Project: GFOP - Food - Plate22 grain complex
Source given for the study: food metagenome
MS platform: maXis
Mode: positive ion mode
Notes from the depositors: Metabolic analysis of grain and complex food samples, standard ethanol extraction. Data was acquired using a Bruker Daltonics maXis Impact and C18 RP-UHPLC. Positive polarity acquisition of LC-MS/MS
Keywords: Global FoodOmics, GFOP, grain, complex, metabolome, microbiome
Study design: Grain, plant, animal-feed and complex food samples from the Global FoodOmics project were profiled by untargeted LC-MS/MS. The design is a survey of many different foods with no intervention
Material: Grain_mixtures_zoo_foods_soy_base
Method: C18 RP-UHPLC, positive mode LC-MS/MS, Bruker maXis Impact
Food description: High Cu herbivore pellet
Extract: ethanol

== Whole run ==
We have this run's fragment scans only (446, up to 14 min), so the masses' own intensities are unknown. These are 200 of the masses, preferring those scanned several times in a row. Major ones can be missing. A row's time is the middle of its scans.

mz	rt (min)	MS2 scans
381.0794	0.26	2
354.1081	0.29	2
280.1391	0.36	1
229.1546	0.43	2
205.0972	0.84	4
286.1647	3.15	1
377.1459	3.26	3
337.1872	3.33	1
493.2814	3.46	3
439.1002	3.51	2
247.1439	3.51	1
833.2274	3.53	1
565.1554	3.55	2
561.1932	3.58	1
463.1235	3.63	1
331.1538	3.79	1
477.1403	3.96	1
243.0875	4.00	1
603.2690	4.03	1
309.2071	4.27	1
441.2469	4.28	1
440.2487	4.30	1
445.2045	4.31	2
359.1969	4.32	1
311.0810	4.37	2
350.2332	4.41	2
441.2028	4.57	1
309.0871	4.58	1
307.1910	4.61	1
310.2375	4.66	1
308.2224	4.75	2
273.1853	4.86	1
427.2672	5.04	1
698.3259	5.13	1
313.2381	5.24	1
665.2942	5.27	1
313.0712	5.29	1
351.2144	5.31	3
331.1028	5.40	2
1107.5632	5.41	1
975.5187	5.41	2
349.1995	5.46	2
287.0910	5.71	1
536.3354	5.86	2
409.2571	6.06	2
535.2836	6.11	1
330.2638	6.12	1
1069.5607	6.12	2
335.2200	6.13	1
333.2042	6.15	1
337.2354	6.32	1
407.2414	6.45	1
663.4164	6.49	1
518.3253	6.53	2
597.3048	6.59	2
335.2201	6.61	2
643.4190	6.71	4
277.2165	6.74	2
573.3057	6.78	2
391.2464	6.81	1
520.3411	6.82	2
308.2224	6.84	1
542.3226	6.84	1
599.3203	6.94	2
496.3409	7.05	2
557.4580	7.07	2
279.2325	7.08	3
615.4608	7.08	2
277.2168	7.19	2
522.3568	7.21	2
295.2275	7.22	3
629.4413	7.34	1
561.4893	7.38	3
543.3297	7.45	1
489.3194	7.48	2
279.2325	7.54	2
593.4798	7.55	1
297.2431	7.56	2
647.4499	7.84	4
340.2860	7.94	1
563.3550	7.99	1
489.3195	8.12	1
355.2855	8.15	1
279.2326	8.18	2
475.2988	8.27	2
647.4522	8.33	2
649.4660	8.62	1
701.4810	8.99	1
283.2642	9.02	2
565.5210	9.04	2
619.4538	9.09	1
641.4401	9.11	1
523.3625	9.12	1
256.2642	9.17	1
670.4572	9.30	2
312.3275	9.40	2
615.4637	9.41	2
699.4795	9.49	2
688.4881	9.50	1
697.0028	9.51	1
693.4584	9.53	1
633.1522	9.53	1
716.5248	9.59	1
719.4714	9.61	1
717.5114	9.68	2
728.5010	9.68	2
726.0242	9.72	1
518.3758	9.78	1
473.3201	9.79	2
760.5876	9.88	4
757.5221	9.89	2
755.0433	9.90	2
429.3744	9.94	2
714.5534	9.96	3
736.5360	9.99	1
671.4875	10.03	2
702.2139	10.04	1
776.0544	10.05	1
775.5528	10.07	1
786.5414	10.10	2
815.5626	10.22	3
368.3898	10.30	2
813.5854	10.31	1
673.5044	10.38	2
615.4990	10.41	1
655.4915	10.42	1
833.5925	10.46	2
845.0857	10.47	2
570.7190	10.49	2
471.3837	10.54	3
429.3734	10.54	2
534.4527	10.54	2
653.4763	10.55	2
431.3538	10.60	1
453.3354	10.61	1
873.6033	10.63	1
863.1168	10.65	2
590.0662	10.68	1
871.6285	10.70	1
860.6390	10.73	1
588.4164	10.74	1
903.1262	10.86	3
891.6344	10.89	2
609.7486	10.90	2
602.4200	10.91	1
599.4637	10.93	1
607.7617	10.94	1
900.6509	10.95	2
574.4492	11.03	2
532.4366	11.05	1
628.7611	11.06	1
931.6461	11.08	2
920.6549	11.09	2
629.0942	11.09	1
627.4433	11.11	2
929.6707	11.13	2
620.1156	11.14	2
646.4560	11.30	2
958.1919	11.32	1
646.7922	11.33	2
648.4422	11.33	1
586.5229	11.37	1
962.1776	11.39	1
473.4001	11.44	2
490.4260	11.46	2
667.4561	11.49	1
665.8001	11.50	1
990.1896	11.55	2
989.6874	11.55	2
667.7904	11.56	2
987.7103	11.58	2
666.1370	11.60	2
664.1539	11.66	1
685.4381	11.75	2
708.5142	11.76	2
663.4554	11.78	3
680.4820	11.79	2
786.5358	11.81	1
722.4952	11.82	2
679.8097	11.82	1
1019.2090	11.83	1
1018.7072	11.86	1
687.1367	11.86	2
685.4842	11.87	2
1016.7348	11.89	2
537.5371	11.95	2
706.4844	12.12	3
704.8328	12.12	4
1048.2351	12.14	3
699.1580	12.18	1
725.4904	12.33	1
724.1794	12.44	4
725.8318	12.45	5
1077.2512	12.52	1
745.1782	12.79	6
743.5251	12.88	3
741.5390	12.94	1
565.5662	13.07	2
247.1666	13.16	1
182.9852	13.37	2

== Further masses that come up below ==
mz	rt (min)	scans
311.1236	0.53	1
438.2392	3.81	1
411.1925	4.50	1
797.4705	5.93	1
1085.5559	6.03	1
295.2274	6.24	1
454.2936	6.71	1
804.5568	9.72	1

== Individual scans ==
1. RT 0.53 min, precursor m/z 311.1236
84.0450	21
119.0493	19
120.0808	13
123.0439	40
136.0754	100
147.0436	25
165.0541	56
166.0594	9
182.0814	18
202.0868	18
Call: Level 2: Glutamyltyrosine | C14H18N2O6 | [M+H]+ | NC(CCC(=O)NC(Cc1ccc(O)cc1)C(=O)O)C(=O)O Stereochemistry is not determined. Class: Carboxylic acids and derivatives.
Annotated peaks: 202.0868 C12H12NO2+ | 182.0814 C9H12NO3+ (*NC(Cc1ccc(O)cc1)C(=O)O) | 165.0541 C9H9O3+ (*C(Cc1ccc(O)cc1)C(=O)O) | 147.0436 C9H7O2+ | 136.0754 C8H10NO+ tyrosine immonium | 123.0439 C7H7O2+ | 119.0493 C8H7O+ | 84.0450 C4H6NO+

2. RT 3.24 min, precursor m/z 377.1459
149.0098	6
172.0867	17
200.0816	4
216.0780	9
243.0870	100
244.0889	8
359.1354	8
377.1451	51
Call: C17H20N4O6, seen as [M+H]+. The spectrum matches Riboflavin, Cc1cc2nc3c(=O)[nH]c(=O)nc-3n(CC(O)C(O)C(O)CO)c2cc1C (MSI level 2). (Organoheterocyclic compounds / Pteridines and derivatives).
Annotated peaks: 377.1451 C17H21N4O6+ (precursor) | 359.1354 C17H19N4O5+ loss of H2O | 200.0816 C11H10N3O+ | 172.0867 C10H10N3+

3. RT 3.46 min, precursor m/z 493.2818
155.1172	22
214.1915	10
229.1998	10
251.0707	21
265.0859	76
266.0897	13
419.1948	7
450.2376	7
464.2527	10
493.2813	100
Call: Tentatively O=C1C2c3cc(ccc3OC2c2ccc(O)cc2)C2CC(O)=NCCCN1CCCCNCCCN2 or a related isomer (C28H36N4O4, [M+H]+). (p = 0.51).
Structure candidates for C28H36N4O4 [M+H]+, most likely first: 0.35 O=C1C2c3cc(ccc3OC2c2ccc(O)cc2)C2CC(O)=NCCCN1CCCCNCCCN2 | 0.12 O=C1CC2NCCCNCCCCN(CCCN1)C(=O)C=Cc1ccc(O)c(c1)Oc1ccc2cc1 | 0.11 O=C1CC2NCCCNCCCCN(CCCN1)C(=O)C1c3c(cccc32)OC1c1ccc(O)cc1 | 0.06 O=C1CC2NCCCCNCCCN(CCCN1)C(=O)C1c3cc2ccc3OC1c1ccc(O)cc1 | 0.36 not listed
Annotated peaks: 493.2813 C28H37N4O4+ (precursor) | 464.2527 C27H34N3O4+ loss of CH3N | 450.2376 C26H32N3O4+ loss of C2H5N | 419.1948 C25H27N2O4+ loss of C3H10N2 | 265.0859 C17H13O3+ | 251.0707 C16H11O3+ | 214.1915 C11H24N3O+ | 155.1172 C8H15N2O+

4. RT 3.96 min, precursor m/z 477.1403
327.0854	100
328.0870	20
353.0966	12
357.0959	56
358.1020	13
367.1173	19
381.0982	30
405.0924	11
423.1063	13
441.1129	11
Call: Likely COc1cc(-c2cc(=O)c3c(O)c(C4OC(CO)C(O)C(O)C4O)c(OC)cc3o2)ccc1O or a close isomer (C23H24O11, [M+H]+). (p = 0.82).
Annotated peaks: 423.1063 C23H19O8+ loss of 3 H2O | 381.0982 C21H17O7+ | 367.1173 C21H19O6+ | 357.0959 C19H17O7+ | 327.0854 C18H15O6+

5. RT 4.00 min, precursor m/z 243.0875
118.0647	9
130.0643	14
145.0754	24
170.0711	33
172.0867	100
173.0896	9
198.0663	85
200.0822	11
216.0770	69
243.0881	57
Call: Putatively lumichrome (C12H10N4O2, [M+H]+): Cc1cc2nc3nc(O)nc(O)c3nc2cc1C. Belongs to Organoheterocyclic compounds / Pteridines and derivatives.
Annotated peaks: 243.0881 C12H11N4O2+ (precursor) | 216.0770 C11H10N3O2+ loss of HCN | 200.0822 C11H10N3O+ loss of HNCO | 198.0663 C11H8N3O+ loss of CH3NO | 172.0867 C10H10N3+ loss of C2HNO2 | 170.0711 C10H8N3+ loss of C2H3NO2 | 145.0754 C9H9N2+ loss of C3H2N2O2 | 130.0643 C9H8N+ | 118.0647 C8H8N+

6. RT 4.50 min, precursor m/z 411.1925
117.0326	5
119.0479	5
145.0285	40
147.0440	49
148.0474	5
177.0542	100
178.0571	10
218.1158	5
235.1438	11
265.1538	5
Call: Likely COc1cc(C=CC(=O)NCCCCNC(=O)C=Cc2ccc(O)cc2)ccc1O (C23H26N2O5, [M+H]+). (p = 0.72). Likely class: Cinnamic acids and derivatives.
Structure candidates for C23H26N2O5 [M+H]+, most likely first: 0.72 COc1cc(C=CC(=O)NCCCCNC(=O)C=Cc2ccc(O)cc2)ccc1O | 0.04 Coumaroyl feruloylputrescine, COc1cc(C=CC(=O)N(CCCCN)C(=O)C=Cc2ccc(O)cc2)ccc1O | 0.24 not listed
Annotated peaks: 265.1538 C14H21N2O3+ | 235.1438 C13H19N2O2+ (*NCCCCNC(=O)C=Cc1ccc(O)cc1) | 177.0542 C10H9O3+ feruloyl acylium | 147.0440 C9H7O2+ coumaroyl acylium | 145.0285 C9H5O2+ | 117.0326 C8H5O+

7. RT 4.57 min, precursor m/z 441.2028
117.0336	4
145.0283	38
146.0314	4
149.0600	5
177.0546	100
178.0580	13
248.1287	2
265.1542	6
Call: Level 3: C24H28N2O6 | [M+H]+ | Diferuloyl putrescine or isomer | COc1cc(C=CC(=O)NCCCCNC(=O)C=Cc2ccc(O)c(OC)c2)ccc1O. Compound class: Benzenoids > Phenols.
Annotated peaks: 265.1542 C14H21N2O3+ | 248.1287 C14H18NO3+ | 177.0546 C10H9O3+ | 149.0600 C9H9O2+ | 145.0283 C9H5O2+ | 117.0336 C8H5O+

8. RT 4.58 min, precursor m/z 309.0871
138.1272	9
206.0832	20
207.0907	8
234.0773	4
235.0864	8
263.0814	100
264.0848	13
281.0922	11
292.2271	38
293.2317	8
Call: [M+H]+ of C17H12N2O4; best candidate, uncertain: Flazin, O=C(O)c1cc2c([nH]c3ccccc32)c(-c2ccc(CO)o2)n1. (p = 0.54).
Structure candidates for C17H12N2O4 [M+H]+, most likely first: 0.54 Flazin, O=C(O)c1cc2c([nH]c3ccccc32)c(-c2ccc(CO)o2)n1 | 0.07 O=C1c2ncccc2-c2[nH]c(=O)c3cc(CO)c(CO)cc3c21 | 0.04 Chaetominedione, O=c1[nH]c(O)c2cc3ccccc3nc2c1-c1ccc(CO)o1 | 0.35 not listed
Annotated peaks: 281.0922 C16H13N2O3+ loss of CO | 263.0814 C16H11N2O2+ loss of CH2O2 | 235.0864 C15H11N2O+ loss of C2H2O3 | 207.0907 C14H11N2+ | 206.0832 C14H10N2+•

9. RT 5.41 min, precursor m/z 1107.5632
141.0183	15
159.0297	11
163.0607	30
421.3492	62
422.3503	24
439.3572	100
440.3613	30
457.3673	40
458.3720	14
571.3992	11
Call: Tentatively CC1(C)CC2C3=CCC4C5(C)CCC(OC6OC(C(=O)O)C(O)C(O)C6OC6OC(CO)C(O)C(O)C6O)C(C)(CO)C5CCC4(C)C3(C)CCC2(C)C(OC2OCC(O)C(O)C2OC2OC(CO)C(O)C(O)C2O)C1O or a related isomer (C53H86O24, [M+H]+). (p = 0.53). Likely class: Organooxygen compounds.
Annotated peaks: 457.3673 C30H49O3+ | 439.3572 C30H47O2+ | 421.3492 C30H45O+ | 163.0607 C6H11O5+ | 159.0297 C6H7O5+ | 141.0183 C6H5O4+

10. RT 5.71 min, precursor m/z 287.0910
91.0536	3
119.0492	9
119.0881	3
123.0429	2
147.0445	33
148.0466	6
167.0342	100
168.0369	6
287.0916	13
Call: Level 2: Sakuranetin | C16H14O5 | [M+H]+ | COc1cc(O)c2c(c1)OC(c1ccc(O)cc1)CC2=O. Belongs to Flavonoids.
Annotated peaks: 287.0916 C16H15O5+ (precursor) | 167.0342 C8H7O4+ | 147.0445 C9H7O2+ | 119.0492 C8H7O+ | 91.0536 C7H7+ benzyl/tropylium

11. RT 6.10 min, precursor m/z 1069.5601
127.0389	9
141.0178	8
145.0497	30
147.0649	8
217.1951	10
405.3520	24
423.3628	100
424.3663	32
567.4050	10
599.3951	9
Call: Likely Soyasaponin bg, CC1=C(O)C(=O)CC(OC2CC(C)(C)CC3C4=CCC5C6(C)CCC(OC7OC(C(=O)O)C(O)C(O)C7OC7OC(CO)C(O)C(O)C7OC7OC(C)C(O)C(O)C7O)C(C)(CO)C6CCC5(C)C4(C)CCC23C)O1 or a close isomer (C54H84O21, [M+H]+). (p = 0.72).
Annotated peaks: 599.3951 C36H55O7+ | 423.3628 C30H47O+ | 405.3520 C30H45+ | 217.1951 C16H25+ | 147.0649 C6H11O4+ | 145.0497 C6H9O4+ | 141.0178 C6H5O4+ | 127.0389 C6H7O3+

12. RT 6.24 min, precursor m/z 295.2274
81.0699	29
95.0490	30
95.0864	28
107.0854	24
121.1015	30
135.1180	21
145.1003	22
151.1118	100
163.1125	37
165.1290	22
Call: Tentatively the lipid FA 18:3;O (C18H30O3, [M+H]+). (p = 0.67).
Annotated peaks: 163.1125 C11H15O+ | 151.1118 C10H15O+ | 145.1003 C11H13+ | 135.1180 C10H15+ | 121.1015 C9H13+ | 107.0854 C8H11+ | 95.0864 C7H11+ | 95.0490 C6H7O+ | 81.0699 C6H9+

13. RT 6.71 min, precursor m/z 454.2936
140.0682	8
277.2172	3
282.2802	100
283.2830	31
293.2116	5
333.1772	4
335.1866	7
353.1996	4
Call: Tentatively the lipid LPE 16:0 (C21H44NO7P, [M+H]+). A better scan would help confirm this. (p = 0.66).
Annotated peaks: 293.2116 C18H29O3+ | 282.2802 C18H36NO+

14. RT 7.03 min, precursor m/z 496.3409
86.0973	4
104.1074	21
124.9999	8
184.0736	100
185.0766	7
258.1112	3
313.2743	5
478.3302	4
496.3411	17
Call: Level 3: LPC 16:0 | C24H50NO7P | [M+H]+. The spectrum gives chain length, not branching or attachment site.
Annotated peaks: 496.3411 C24H51NO7P+ (precursor) | 478.3302 C24H49NO6P+ loss of H2O | 313.2743 C19H37O3+ | 184.0736 C5H15NO4P+ | 124.9999 C2H6O4P+ | 104.1074 C5H14NO+

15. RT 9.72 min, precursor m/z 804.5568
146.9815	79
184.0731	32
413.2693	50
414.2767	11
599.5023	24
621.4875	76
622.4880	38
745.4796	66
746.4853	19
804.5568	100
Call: Tentatively the lipid PC 36:4 (C44H80NO8P, [M+Na]+). (p = 0.59).
Annotated peaks: 804.5568 C44H80NNaO8P+ (precursor) | 745.4796 C41H71NaO8P+ loss of C3H9N | 146.9815 C2H5NaO4P+

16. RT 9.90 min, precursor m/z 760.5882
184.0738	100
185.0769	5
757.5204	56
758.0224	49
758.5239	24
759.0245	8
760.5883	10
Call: Level 3: PC 34:1 | C42H82NO8P | [M+H]+.
Annotated peaks: 760.5883 C42H83NO8P+ (precursor) | 184.0738 C5H15NO4P+

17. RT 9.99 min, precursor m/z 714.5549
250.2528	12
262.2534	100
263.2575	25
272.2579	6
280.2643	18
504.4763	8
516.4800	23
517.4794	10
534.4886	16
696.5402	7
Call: Tentatively the lipid HexCer 34:2;O3 (C40H75NO9, [M+H]+). (p = 0.53).
Annotated peaks: 696.5402 C40H74NO8+ loss of H2O | 534.4886 C34H64NO3+ | 517.4794 C38H61+ | 516.4800 C34H62NO2+ | 504.4763 C33H62NO2+ | 280.2643 C18H34NO+ | 272.2579 C16H34NO2+ | 262.2534 C18H32N+ | 250.2528 C17H32N+

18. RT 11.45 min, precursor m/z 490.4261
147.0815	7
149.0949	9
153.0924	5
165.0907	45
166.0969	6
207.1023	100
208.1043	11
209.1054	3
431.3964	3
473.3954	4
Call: C31H52O3, [M+NH4]+: alpha-TOCHOPHERYL ACETATE or an isomer (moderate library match). C(CC(C)C)CC(C)CCCC(C)CCCC1(C)CCc2c(C)c(OC(C)=O)c(C)c(C)c2O1 The spectrum does not place double bonds or branches. Compound class: Prenol lipids.
Annotated peaks: 207.1023 C12H15O3+ | 165.0907 C10H13O2+ | 147.0815 C10H11O+

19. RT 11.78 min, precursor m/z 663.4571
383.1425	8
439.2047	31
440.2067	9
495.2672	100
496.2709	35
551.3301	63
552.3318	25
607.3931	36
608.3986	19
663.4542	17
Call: Neutral formula C42H63O4P ([M+H]+); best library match Tris(2,4-di-tert-butylphenyl)phosphate, SMILES CC(C)(C)c1ccc(OP(=O)(Oc2ccc(C(C)(C)C)cc2C(C)(C)C)Oc2ccc(C(C)(C)C)cc2C(C)(C)C)c(C(C)(C)C)c1. Belongs to Organic acids and derivatives / Organic phosphoric acids and derivatives.
Annotated peaks: 663.4542 C42H64O4P+ (precursor) | 608.3986 C38H57O4P+• | 607.3931 C38H56O4P+ loss of C4H8 | 551.3301 C34H48O4P+ | 495.2672 C30H40O4P+ | 439.2047 C26H32O4P+ | 383.1425 C22H24O4P+

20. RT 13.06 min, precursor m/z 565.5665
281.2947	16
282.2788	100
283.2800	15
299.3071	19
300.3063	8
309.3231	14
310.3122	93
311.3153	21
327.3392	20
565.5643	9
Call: Likely N-[2-(hexadecanoylamino)ethyl]octadecanamide, CCCCCCCCCCCCCCCCCC(=O)NCCNC(=O)CCCCCCCCCCCCCCC or a close isomer (C36H72N2O2, [M+H]+). (p = 0.73). Likely class: Fatty Acyls.
Annotated peaks: 565.5643 C36H73N2O2+ (precursor) | 327.3392 C20H43N2O+ | 310.3122 C20H40NO+ | 299.3071 C18H39N2O+ | 282.2788 C18H36NO+ | 281.2947 C18H37N2+

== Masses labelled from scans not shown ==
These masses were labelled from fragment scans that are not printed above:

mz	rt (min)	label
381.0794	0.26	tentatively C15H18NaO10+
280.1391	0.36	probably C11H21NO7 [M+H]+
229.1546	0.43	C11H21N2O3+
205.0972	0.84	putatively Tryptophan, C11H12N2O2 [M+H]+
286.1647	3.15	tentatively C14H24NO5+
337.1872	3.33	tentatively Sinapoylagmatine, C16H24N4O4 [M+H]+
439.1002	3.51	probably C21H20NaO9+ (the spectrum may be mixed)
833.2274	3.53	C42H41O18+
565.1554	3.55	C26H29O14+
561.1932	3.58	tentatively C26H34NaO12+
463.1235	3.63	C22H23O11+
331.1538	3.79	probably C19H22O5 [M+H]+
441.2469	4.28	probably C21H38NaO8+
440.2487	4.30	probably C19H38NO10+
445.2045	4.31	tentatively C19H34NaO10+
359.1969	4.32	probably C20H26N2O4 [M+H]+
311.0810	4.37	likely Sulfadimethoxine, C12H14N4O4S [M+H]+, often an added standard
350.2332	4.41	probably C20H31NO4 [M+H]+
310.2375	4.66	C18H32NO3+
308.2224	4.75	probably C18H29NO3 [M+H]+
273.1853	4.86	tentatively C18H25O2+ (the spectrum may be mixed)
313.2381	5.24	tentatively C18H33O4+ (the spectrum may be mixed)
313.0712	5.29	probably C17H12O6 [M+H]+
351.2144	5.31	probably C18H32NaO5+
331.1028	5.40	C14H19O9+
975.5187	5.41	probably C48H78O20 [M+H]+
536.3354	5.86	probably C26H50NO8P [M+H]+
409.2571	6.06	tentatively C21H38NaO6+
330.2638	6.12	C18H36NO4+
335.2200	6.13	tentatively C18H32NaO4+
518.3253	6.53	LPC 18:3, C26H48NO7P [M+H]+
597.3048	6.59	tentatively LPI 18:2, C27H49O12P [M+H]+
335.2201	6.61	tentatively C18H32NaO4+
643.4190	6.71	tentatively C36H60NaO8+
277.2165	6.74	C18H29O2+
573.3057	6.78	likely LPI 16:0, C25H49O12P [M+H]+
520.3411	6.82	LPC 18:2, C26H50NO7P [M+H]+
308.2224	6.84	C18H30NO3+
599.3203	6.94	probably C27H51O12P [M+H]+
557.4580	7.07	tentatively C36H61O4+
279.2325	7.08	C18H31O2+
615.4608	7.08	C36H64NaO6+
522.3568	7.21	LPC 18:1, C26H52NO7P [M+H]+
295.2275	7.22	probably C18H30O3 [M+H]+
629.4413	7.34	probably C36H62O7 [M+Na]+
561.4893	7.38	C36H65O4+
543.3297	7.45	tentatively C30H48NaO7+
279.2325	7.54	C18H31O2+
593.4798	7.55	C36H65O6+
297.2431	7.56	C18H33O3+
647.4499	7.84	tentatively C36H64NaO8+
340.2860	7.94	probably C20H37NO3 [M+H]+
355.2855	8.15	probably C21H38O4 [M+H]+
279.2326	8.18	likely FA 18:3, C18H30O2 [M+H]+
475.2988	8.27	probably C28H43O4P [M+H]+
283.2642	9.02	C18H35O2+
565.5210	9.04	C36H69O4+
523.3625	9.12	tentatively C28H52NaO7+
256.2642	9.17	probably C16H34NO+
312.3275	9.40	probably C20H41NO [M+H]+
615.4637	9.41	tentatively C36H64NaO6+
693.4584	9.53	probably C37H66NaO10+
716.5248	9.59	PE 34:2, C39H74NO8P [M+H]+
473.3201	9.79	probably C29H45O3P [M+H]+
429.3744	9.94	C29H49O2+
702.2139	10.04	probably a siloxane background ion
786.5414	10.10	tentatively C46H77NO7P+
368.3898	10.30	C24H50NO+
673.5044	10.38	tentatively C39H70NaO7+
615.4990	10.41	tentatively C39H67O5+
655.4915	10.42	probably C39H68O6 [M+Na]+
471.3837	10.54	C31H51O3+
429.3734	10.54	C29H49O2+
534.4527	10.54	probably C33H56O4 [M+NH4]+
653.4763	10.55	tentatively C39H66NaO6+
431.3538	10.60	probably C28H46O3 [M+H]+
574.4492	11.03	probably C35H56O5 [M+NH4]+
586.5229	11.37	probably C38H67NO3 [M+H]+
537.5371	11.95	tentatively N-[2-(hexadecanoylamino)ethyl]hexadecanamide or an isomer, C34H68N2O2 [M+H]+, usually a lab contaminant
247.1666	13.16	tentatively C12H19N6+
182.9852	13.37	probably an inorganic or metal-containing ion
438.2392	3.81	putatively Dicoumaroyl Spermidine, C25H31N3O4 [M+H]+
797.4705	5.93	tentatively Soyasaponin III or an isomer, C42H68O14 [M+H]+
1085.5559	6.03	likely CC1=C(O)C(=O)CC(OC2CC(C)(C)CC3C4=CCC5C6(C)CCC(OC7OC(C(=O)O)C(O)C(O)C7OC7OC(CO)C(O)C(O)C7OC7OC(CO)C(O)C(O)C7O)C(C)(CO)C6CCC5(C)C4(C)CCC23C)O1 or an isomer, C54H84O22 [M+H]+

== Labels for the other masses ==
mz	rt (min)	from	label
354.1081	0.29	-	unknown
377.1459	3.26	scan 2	putatively Riboflavin, C17H20N4O6 [M+H]+
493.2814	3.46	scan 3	tentatively O=C1C2c3cc(ccc3OC2c2ccc(O)cc2)C2CC(O)=NCCCN1CCCCNCCCN2 or an isomer, C28H36N4O4 [M+H]+
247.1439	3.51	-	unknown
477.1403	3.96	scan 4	likely COc1cc(-c2cc(=O)c3c(O)c(C4OC(CO)C(O)C(O)C4O)c(OC)cc3o2)ccc1O or an isomer, C23H24O11 [M+H]+
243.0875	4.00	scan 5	putatively lumichrome, C12H10N4O2 [M+H]+
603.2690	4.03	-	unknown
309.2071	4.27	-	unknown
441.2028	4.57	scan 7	tentatively Diferuloyl putrescine or an isomer, C24H28N2O6 [M+H]+
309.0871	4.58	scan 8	tentatively Flazin, C17H12N2O4 [M+H]+
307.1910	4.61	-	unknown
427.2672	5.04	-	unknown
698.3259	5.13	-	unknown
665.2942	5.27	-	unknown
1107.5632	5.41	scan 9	tentatively CC1(C)CC2C3=CCC4C5(C)CCC(OC6OC(C(=O)O)C(O)C(O)C6OC6OC(CO)C(O)C(O)C6O)C(C)(CO)C5CCC4(C)C3(C)CCC2(C)C(OC2OCC(O)C(O)C2OC2OC(CO)C(O)C(O)C2O)C1O or an isomer, C53H86O24 [M+H]+
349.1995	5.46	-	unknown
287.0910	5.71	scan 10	putatively Sakuranetin, C16H14O5 [M+H]+
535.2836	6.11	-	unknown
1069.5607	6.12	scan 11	likely Soyasaponin bg or an isomer, C54H84O21 [M+H]+
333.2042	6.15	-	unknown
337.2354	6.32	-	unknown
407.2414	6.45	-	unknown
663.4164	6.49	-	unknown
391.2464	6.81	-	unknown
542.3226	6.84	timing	probably [M+Na]+ of the molecule that gives 520.3411 (LPC 18:2)
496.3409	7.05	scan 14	LPC 16:0, C24H50NO7P [M+H]+
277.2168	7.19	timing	probably [M+H-H2O]+ of the molecule that gives 295.2275 (C18H30O3)
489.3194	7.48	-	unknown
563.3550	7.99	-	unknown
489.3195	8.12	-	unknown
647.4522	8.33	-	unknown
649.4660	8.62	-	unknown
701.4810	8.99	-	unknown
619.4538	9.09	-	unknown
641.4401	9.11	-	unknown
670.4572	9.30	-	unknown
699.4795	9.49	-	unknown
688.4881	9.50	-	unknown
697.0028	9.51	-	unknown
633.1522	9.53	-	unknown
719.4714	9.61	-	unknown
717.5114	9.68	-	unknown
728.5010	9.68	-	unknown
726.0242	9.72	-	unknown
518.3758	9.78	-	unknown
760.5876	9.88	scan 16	PC 34:1, C42H82NO8P [M+H]+
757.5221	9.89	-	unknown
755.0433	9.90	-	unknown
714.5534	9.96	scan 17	tentatively HexCer 34:2;O3, C40H75NO9 [M+H]+
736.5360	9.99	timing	probably [M+Na]+ of the molecule that gives 714.5534 (tentatively HexCer 34:2;O3)
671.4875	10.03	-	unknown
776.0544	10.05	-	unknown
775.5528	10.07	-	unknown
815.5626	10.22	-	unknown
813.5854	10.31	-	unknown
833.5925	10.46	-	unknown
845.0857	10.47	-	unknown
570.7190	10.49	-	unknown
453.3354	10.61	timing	probably [M+Na]+ of the molecule that gives 431.3538 (C28H46O3)
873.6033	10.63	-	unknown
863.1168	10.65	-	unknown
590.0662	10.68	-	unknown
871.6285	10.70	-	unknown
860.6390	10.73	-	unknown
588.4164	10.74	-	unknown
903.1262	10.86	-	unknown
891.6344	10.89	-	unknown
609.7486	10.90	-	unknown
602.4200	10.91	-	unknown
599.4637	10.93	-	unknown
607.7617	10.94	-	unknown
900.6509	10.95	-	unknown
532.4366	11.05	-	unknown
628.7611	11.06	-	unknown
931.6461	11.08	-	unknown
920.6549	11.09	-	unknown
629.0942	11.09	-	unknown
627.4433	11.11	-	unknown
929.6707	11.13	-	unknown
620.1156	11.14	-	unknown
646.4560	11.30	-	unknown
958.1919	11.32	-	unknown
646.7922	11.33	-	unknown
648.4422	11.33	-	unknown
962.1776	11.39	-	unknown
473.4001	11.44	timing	probably [M+H]+ of the molecule that gives 490.4260 (tentatively alpha-TOCHOPHERYL ACETATE or an isomer)
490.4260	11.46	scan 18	tentatively alpha-TOCHOPHERYL ACETATE or an isomer, C31H52O3 [M+NH4]+
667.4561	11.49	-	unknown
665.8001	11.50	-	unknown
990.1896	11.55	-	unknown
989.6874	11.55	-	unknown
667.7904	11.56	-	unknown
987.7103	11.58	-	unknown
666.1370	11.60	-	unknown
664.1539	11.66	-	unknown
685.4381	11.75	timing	probably [M+Na]+ of the molecule that gives 663.4554 (putatively Tris(2,4-di-tert-butylphenyl)phosphate), usually a lab contaminant
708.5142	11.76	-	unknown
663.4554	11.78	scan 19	putatively Tris(2,4-di-tert-butylphenyl)phosphate, C42H63O4P [M+H]+, usually a lab contaminant
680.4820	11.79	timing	probably [M+NH4]+ of the molecule that gives 663.4554 (putatively Tris(2,4-di-tert-butylphenyl)phosphate), usually a lab contaminant
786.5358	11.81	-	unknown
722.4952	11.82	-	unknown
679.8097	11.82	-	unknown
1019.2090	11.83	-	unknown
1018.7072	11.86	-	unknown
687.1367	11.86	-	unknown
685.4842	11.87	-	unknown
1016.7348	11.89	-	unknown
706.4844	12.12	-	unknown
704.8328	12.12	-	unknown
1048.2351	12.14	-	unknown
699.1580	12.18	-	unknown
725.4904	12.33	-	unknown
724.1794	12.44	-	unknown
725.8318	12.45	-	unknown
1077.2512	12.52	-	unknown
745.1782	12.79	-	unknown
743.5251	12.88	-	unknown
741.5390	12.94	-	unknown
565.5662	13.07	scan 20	likely N-[2-(hexadecanoylamino)ethyl]octadecanamide or an isomer, C36H72N2O2 [M+H]+, usually a lab contaminant
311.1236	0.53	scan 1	putatively Glutamyltyrosine, C14H18N2O6 [M+H]+
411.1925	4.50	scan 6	likely COc1cc(C=CC(=O)NCCCCNC(=O)C=Cc2ccc(O)cc2)ccc1O, C23H26N2O5 [M+H]+
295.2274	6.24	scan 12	tentatively FA 18:3;O, C18H30O3 [M+H]+
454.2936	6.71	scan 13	tentatively LPE 16:0, C21H44NO7P [M+H]+
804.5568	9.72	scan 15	tentatively PC 36:4, C44H80NO8P [M+Na]+

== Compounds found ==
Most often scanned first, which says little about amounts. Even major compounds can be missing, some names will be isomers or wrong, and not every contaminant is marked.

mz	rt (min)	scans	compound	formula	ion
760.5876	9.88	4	PC 34:1	C42H82NO8P	[M+H]+
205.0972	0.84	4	putatively Tryptophan	C11H12N2O2	[M+H]+
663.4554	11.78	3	putatively Tris(2,4-di-tert-butylphenyl)phosphate, usually a lab contaminant	C42H63O4P	[M+H]+
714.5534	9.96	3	tentatively HexCer 34:2;O3	C40H75NO9	[M+H]+
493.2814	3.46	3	tentatively O=C1C2c3cc(ccc3OC2c2ccc(O)cc2)C2CC(O)=NCCCN1CCCCNCCCN2 or an isomer	C28H36N4O4	[M+H]+
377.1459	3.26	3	putatively Riboflavin	C17H20N4O6	[M+H]+
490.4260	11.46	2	tentatively alpha-TOCHOPHERYL ACETATE or an isomer	C31H52O3	[M+NH4]+
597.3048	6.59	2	tentatively LPI 18:2	C27H49O12P	[M+H]+
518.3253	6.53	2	LPC 18:3	C26H48NO7P	[M+H]+
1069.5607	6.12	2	likely Soyasaponin bg or an isomer	C54H84O21	[M+H]+
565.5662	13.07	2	likely N-[2-(hexadecanoylamino)ethyl]octadecanamide or an isomer, usually a lab contaminant	C36H72N2O2	[M+H]+
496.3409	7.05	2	LPC 16:0	C24H50NO7P	[M+H]+
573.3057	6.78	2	likely LPI 16:0	C25H49O12P	[M+H]+
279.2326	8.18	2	likely FA 18:3	C18H30O2	[M+H]+
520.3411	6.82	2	LPC 18:2	C26H50NO7P	[M+H]+
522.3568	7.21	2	LPC 18:1	C26H52NO7P	[M+H]+
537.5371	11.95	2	tentatively N-[2-(hexadecanoylamino)ethyl]hexadecanamide or an isomer, usually a lab contaminant	C34H68N2O2	[M+H]+
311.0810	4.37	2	likely Sulfadimethoxine, often an added standard	C12H14N4O4S	[M+H]+
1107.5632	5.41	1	tentatively CC1(C)CC2C3=CCC4C5(C)CCC(OC6OC(C(=O)O)C(O)C(O)C6OC6OC(CO)C(O)C(O)C6O)C(C)(CO)C5CCC4(C)C3(C)CCC2(C)C(OC2OCC(O)C(O)C2OC2OC(CO)C(O)C(O)C2O)C1O or an isomer	C53H86O24	[M+H]+
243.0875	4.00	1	putatively lumichrome	C12H10N4O2	[M+H]+
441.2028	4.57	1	tentatively Diferuloyl putrescine or an isomer	C24H28N2O6	[M+H]+
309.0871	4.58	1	tentatively Flazin	C17H12N2O4	[M+H]+
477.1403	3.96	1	likely COc1cc(-c2cc(=O)c3c(O)c(C4OC(CO)C(O)C(O)C4O)c(OC)cc3o2)ccc1O or an isomer	C23H24O11	[M+H]+
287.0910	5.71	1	putatively Sakuranetin	C16H14O5	[M+H]+
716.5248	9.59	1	PE 34:2	C39H74NO8P	[M+H]+
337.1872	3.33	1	tentatively Sinapoylagmatine	C16H24N4O4	[M+H]+
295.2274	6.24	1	tentatively FA 18:3;O	C18H30O3	[M+H]+
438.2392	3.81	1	putatively Dicoumaroyl Spermidine	C25H31N3O4	[M+H]+
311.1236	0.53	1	putatively Glutamyltyrosine	C14H18N2O6	[M+H]+
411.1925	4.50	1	likely COc1cc(C=CC(=O)NCCCCNC(=O)C=Cc2ccc(O)cc2)ccc1O	C23H26N2O5	[M+H]+
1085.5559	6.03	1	likely CC1=C(O)C(=O)CC(OC2CC(C)(C)CC3C4=CCC5C6(C)CCC(OC7OC(C(=O)O)C(O)C(O)C7OC7OC(CO)C(O)C(O)C7OC7OC(CO)C(O)C(O)C7O)C(C)(CO)C6CCC5(C)C4(C)CCC23C)O1 or an isomer	C54H84O22	[M+H]+
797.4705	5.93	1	tentatively Soyasaponin III or an isomer	C42H68O14	[M+H]+
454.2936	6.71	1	tentatively LPE 16:0	C21H44NO7P	[M+H]+
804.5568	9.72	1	tentatively PC 36:4	C44H80NO8P	[M+Na]+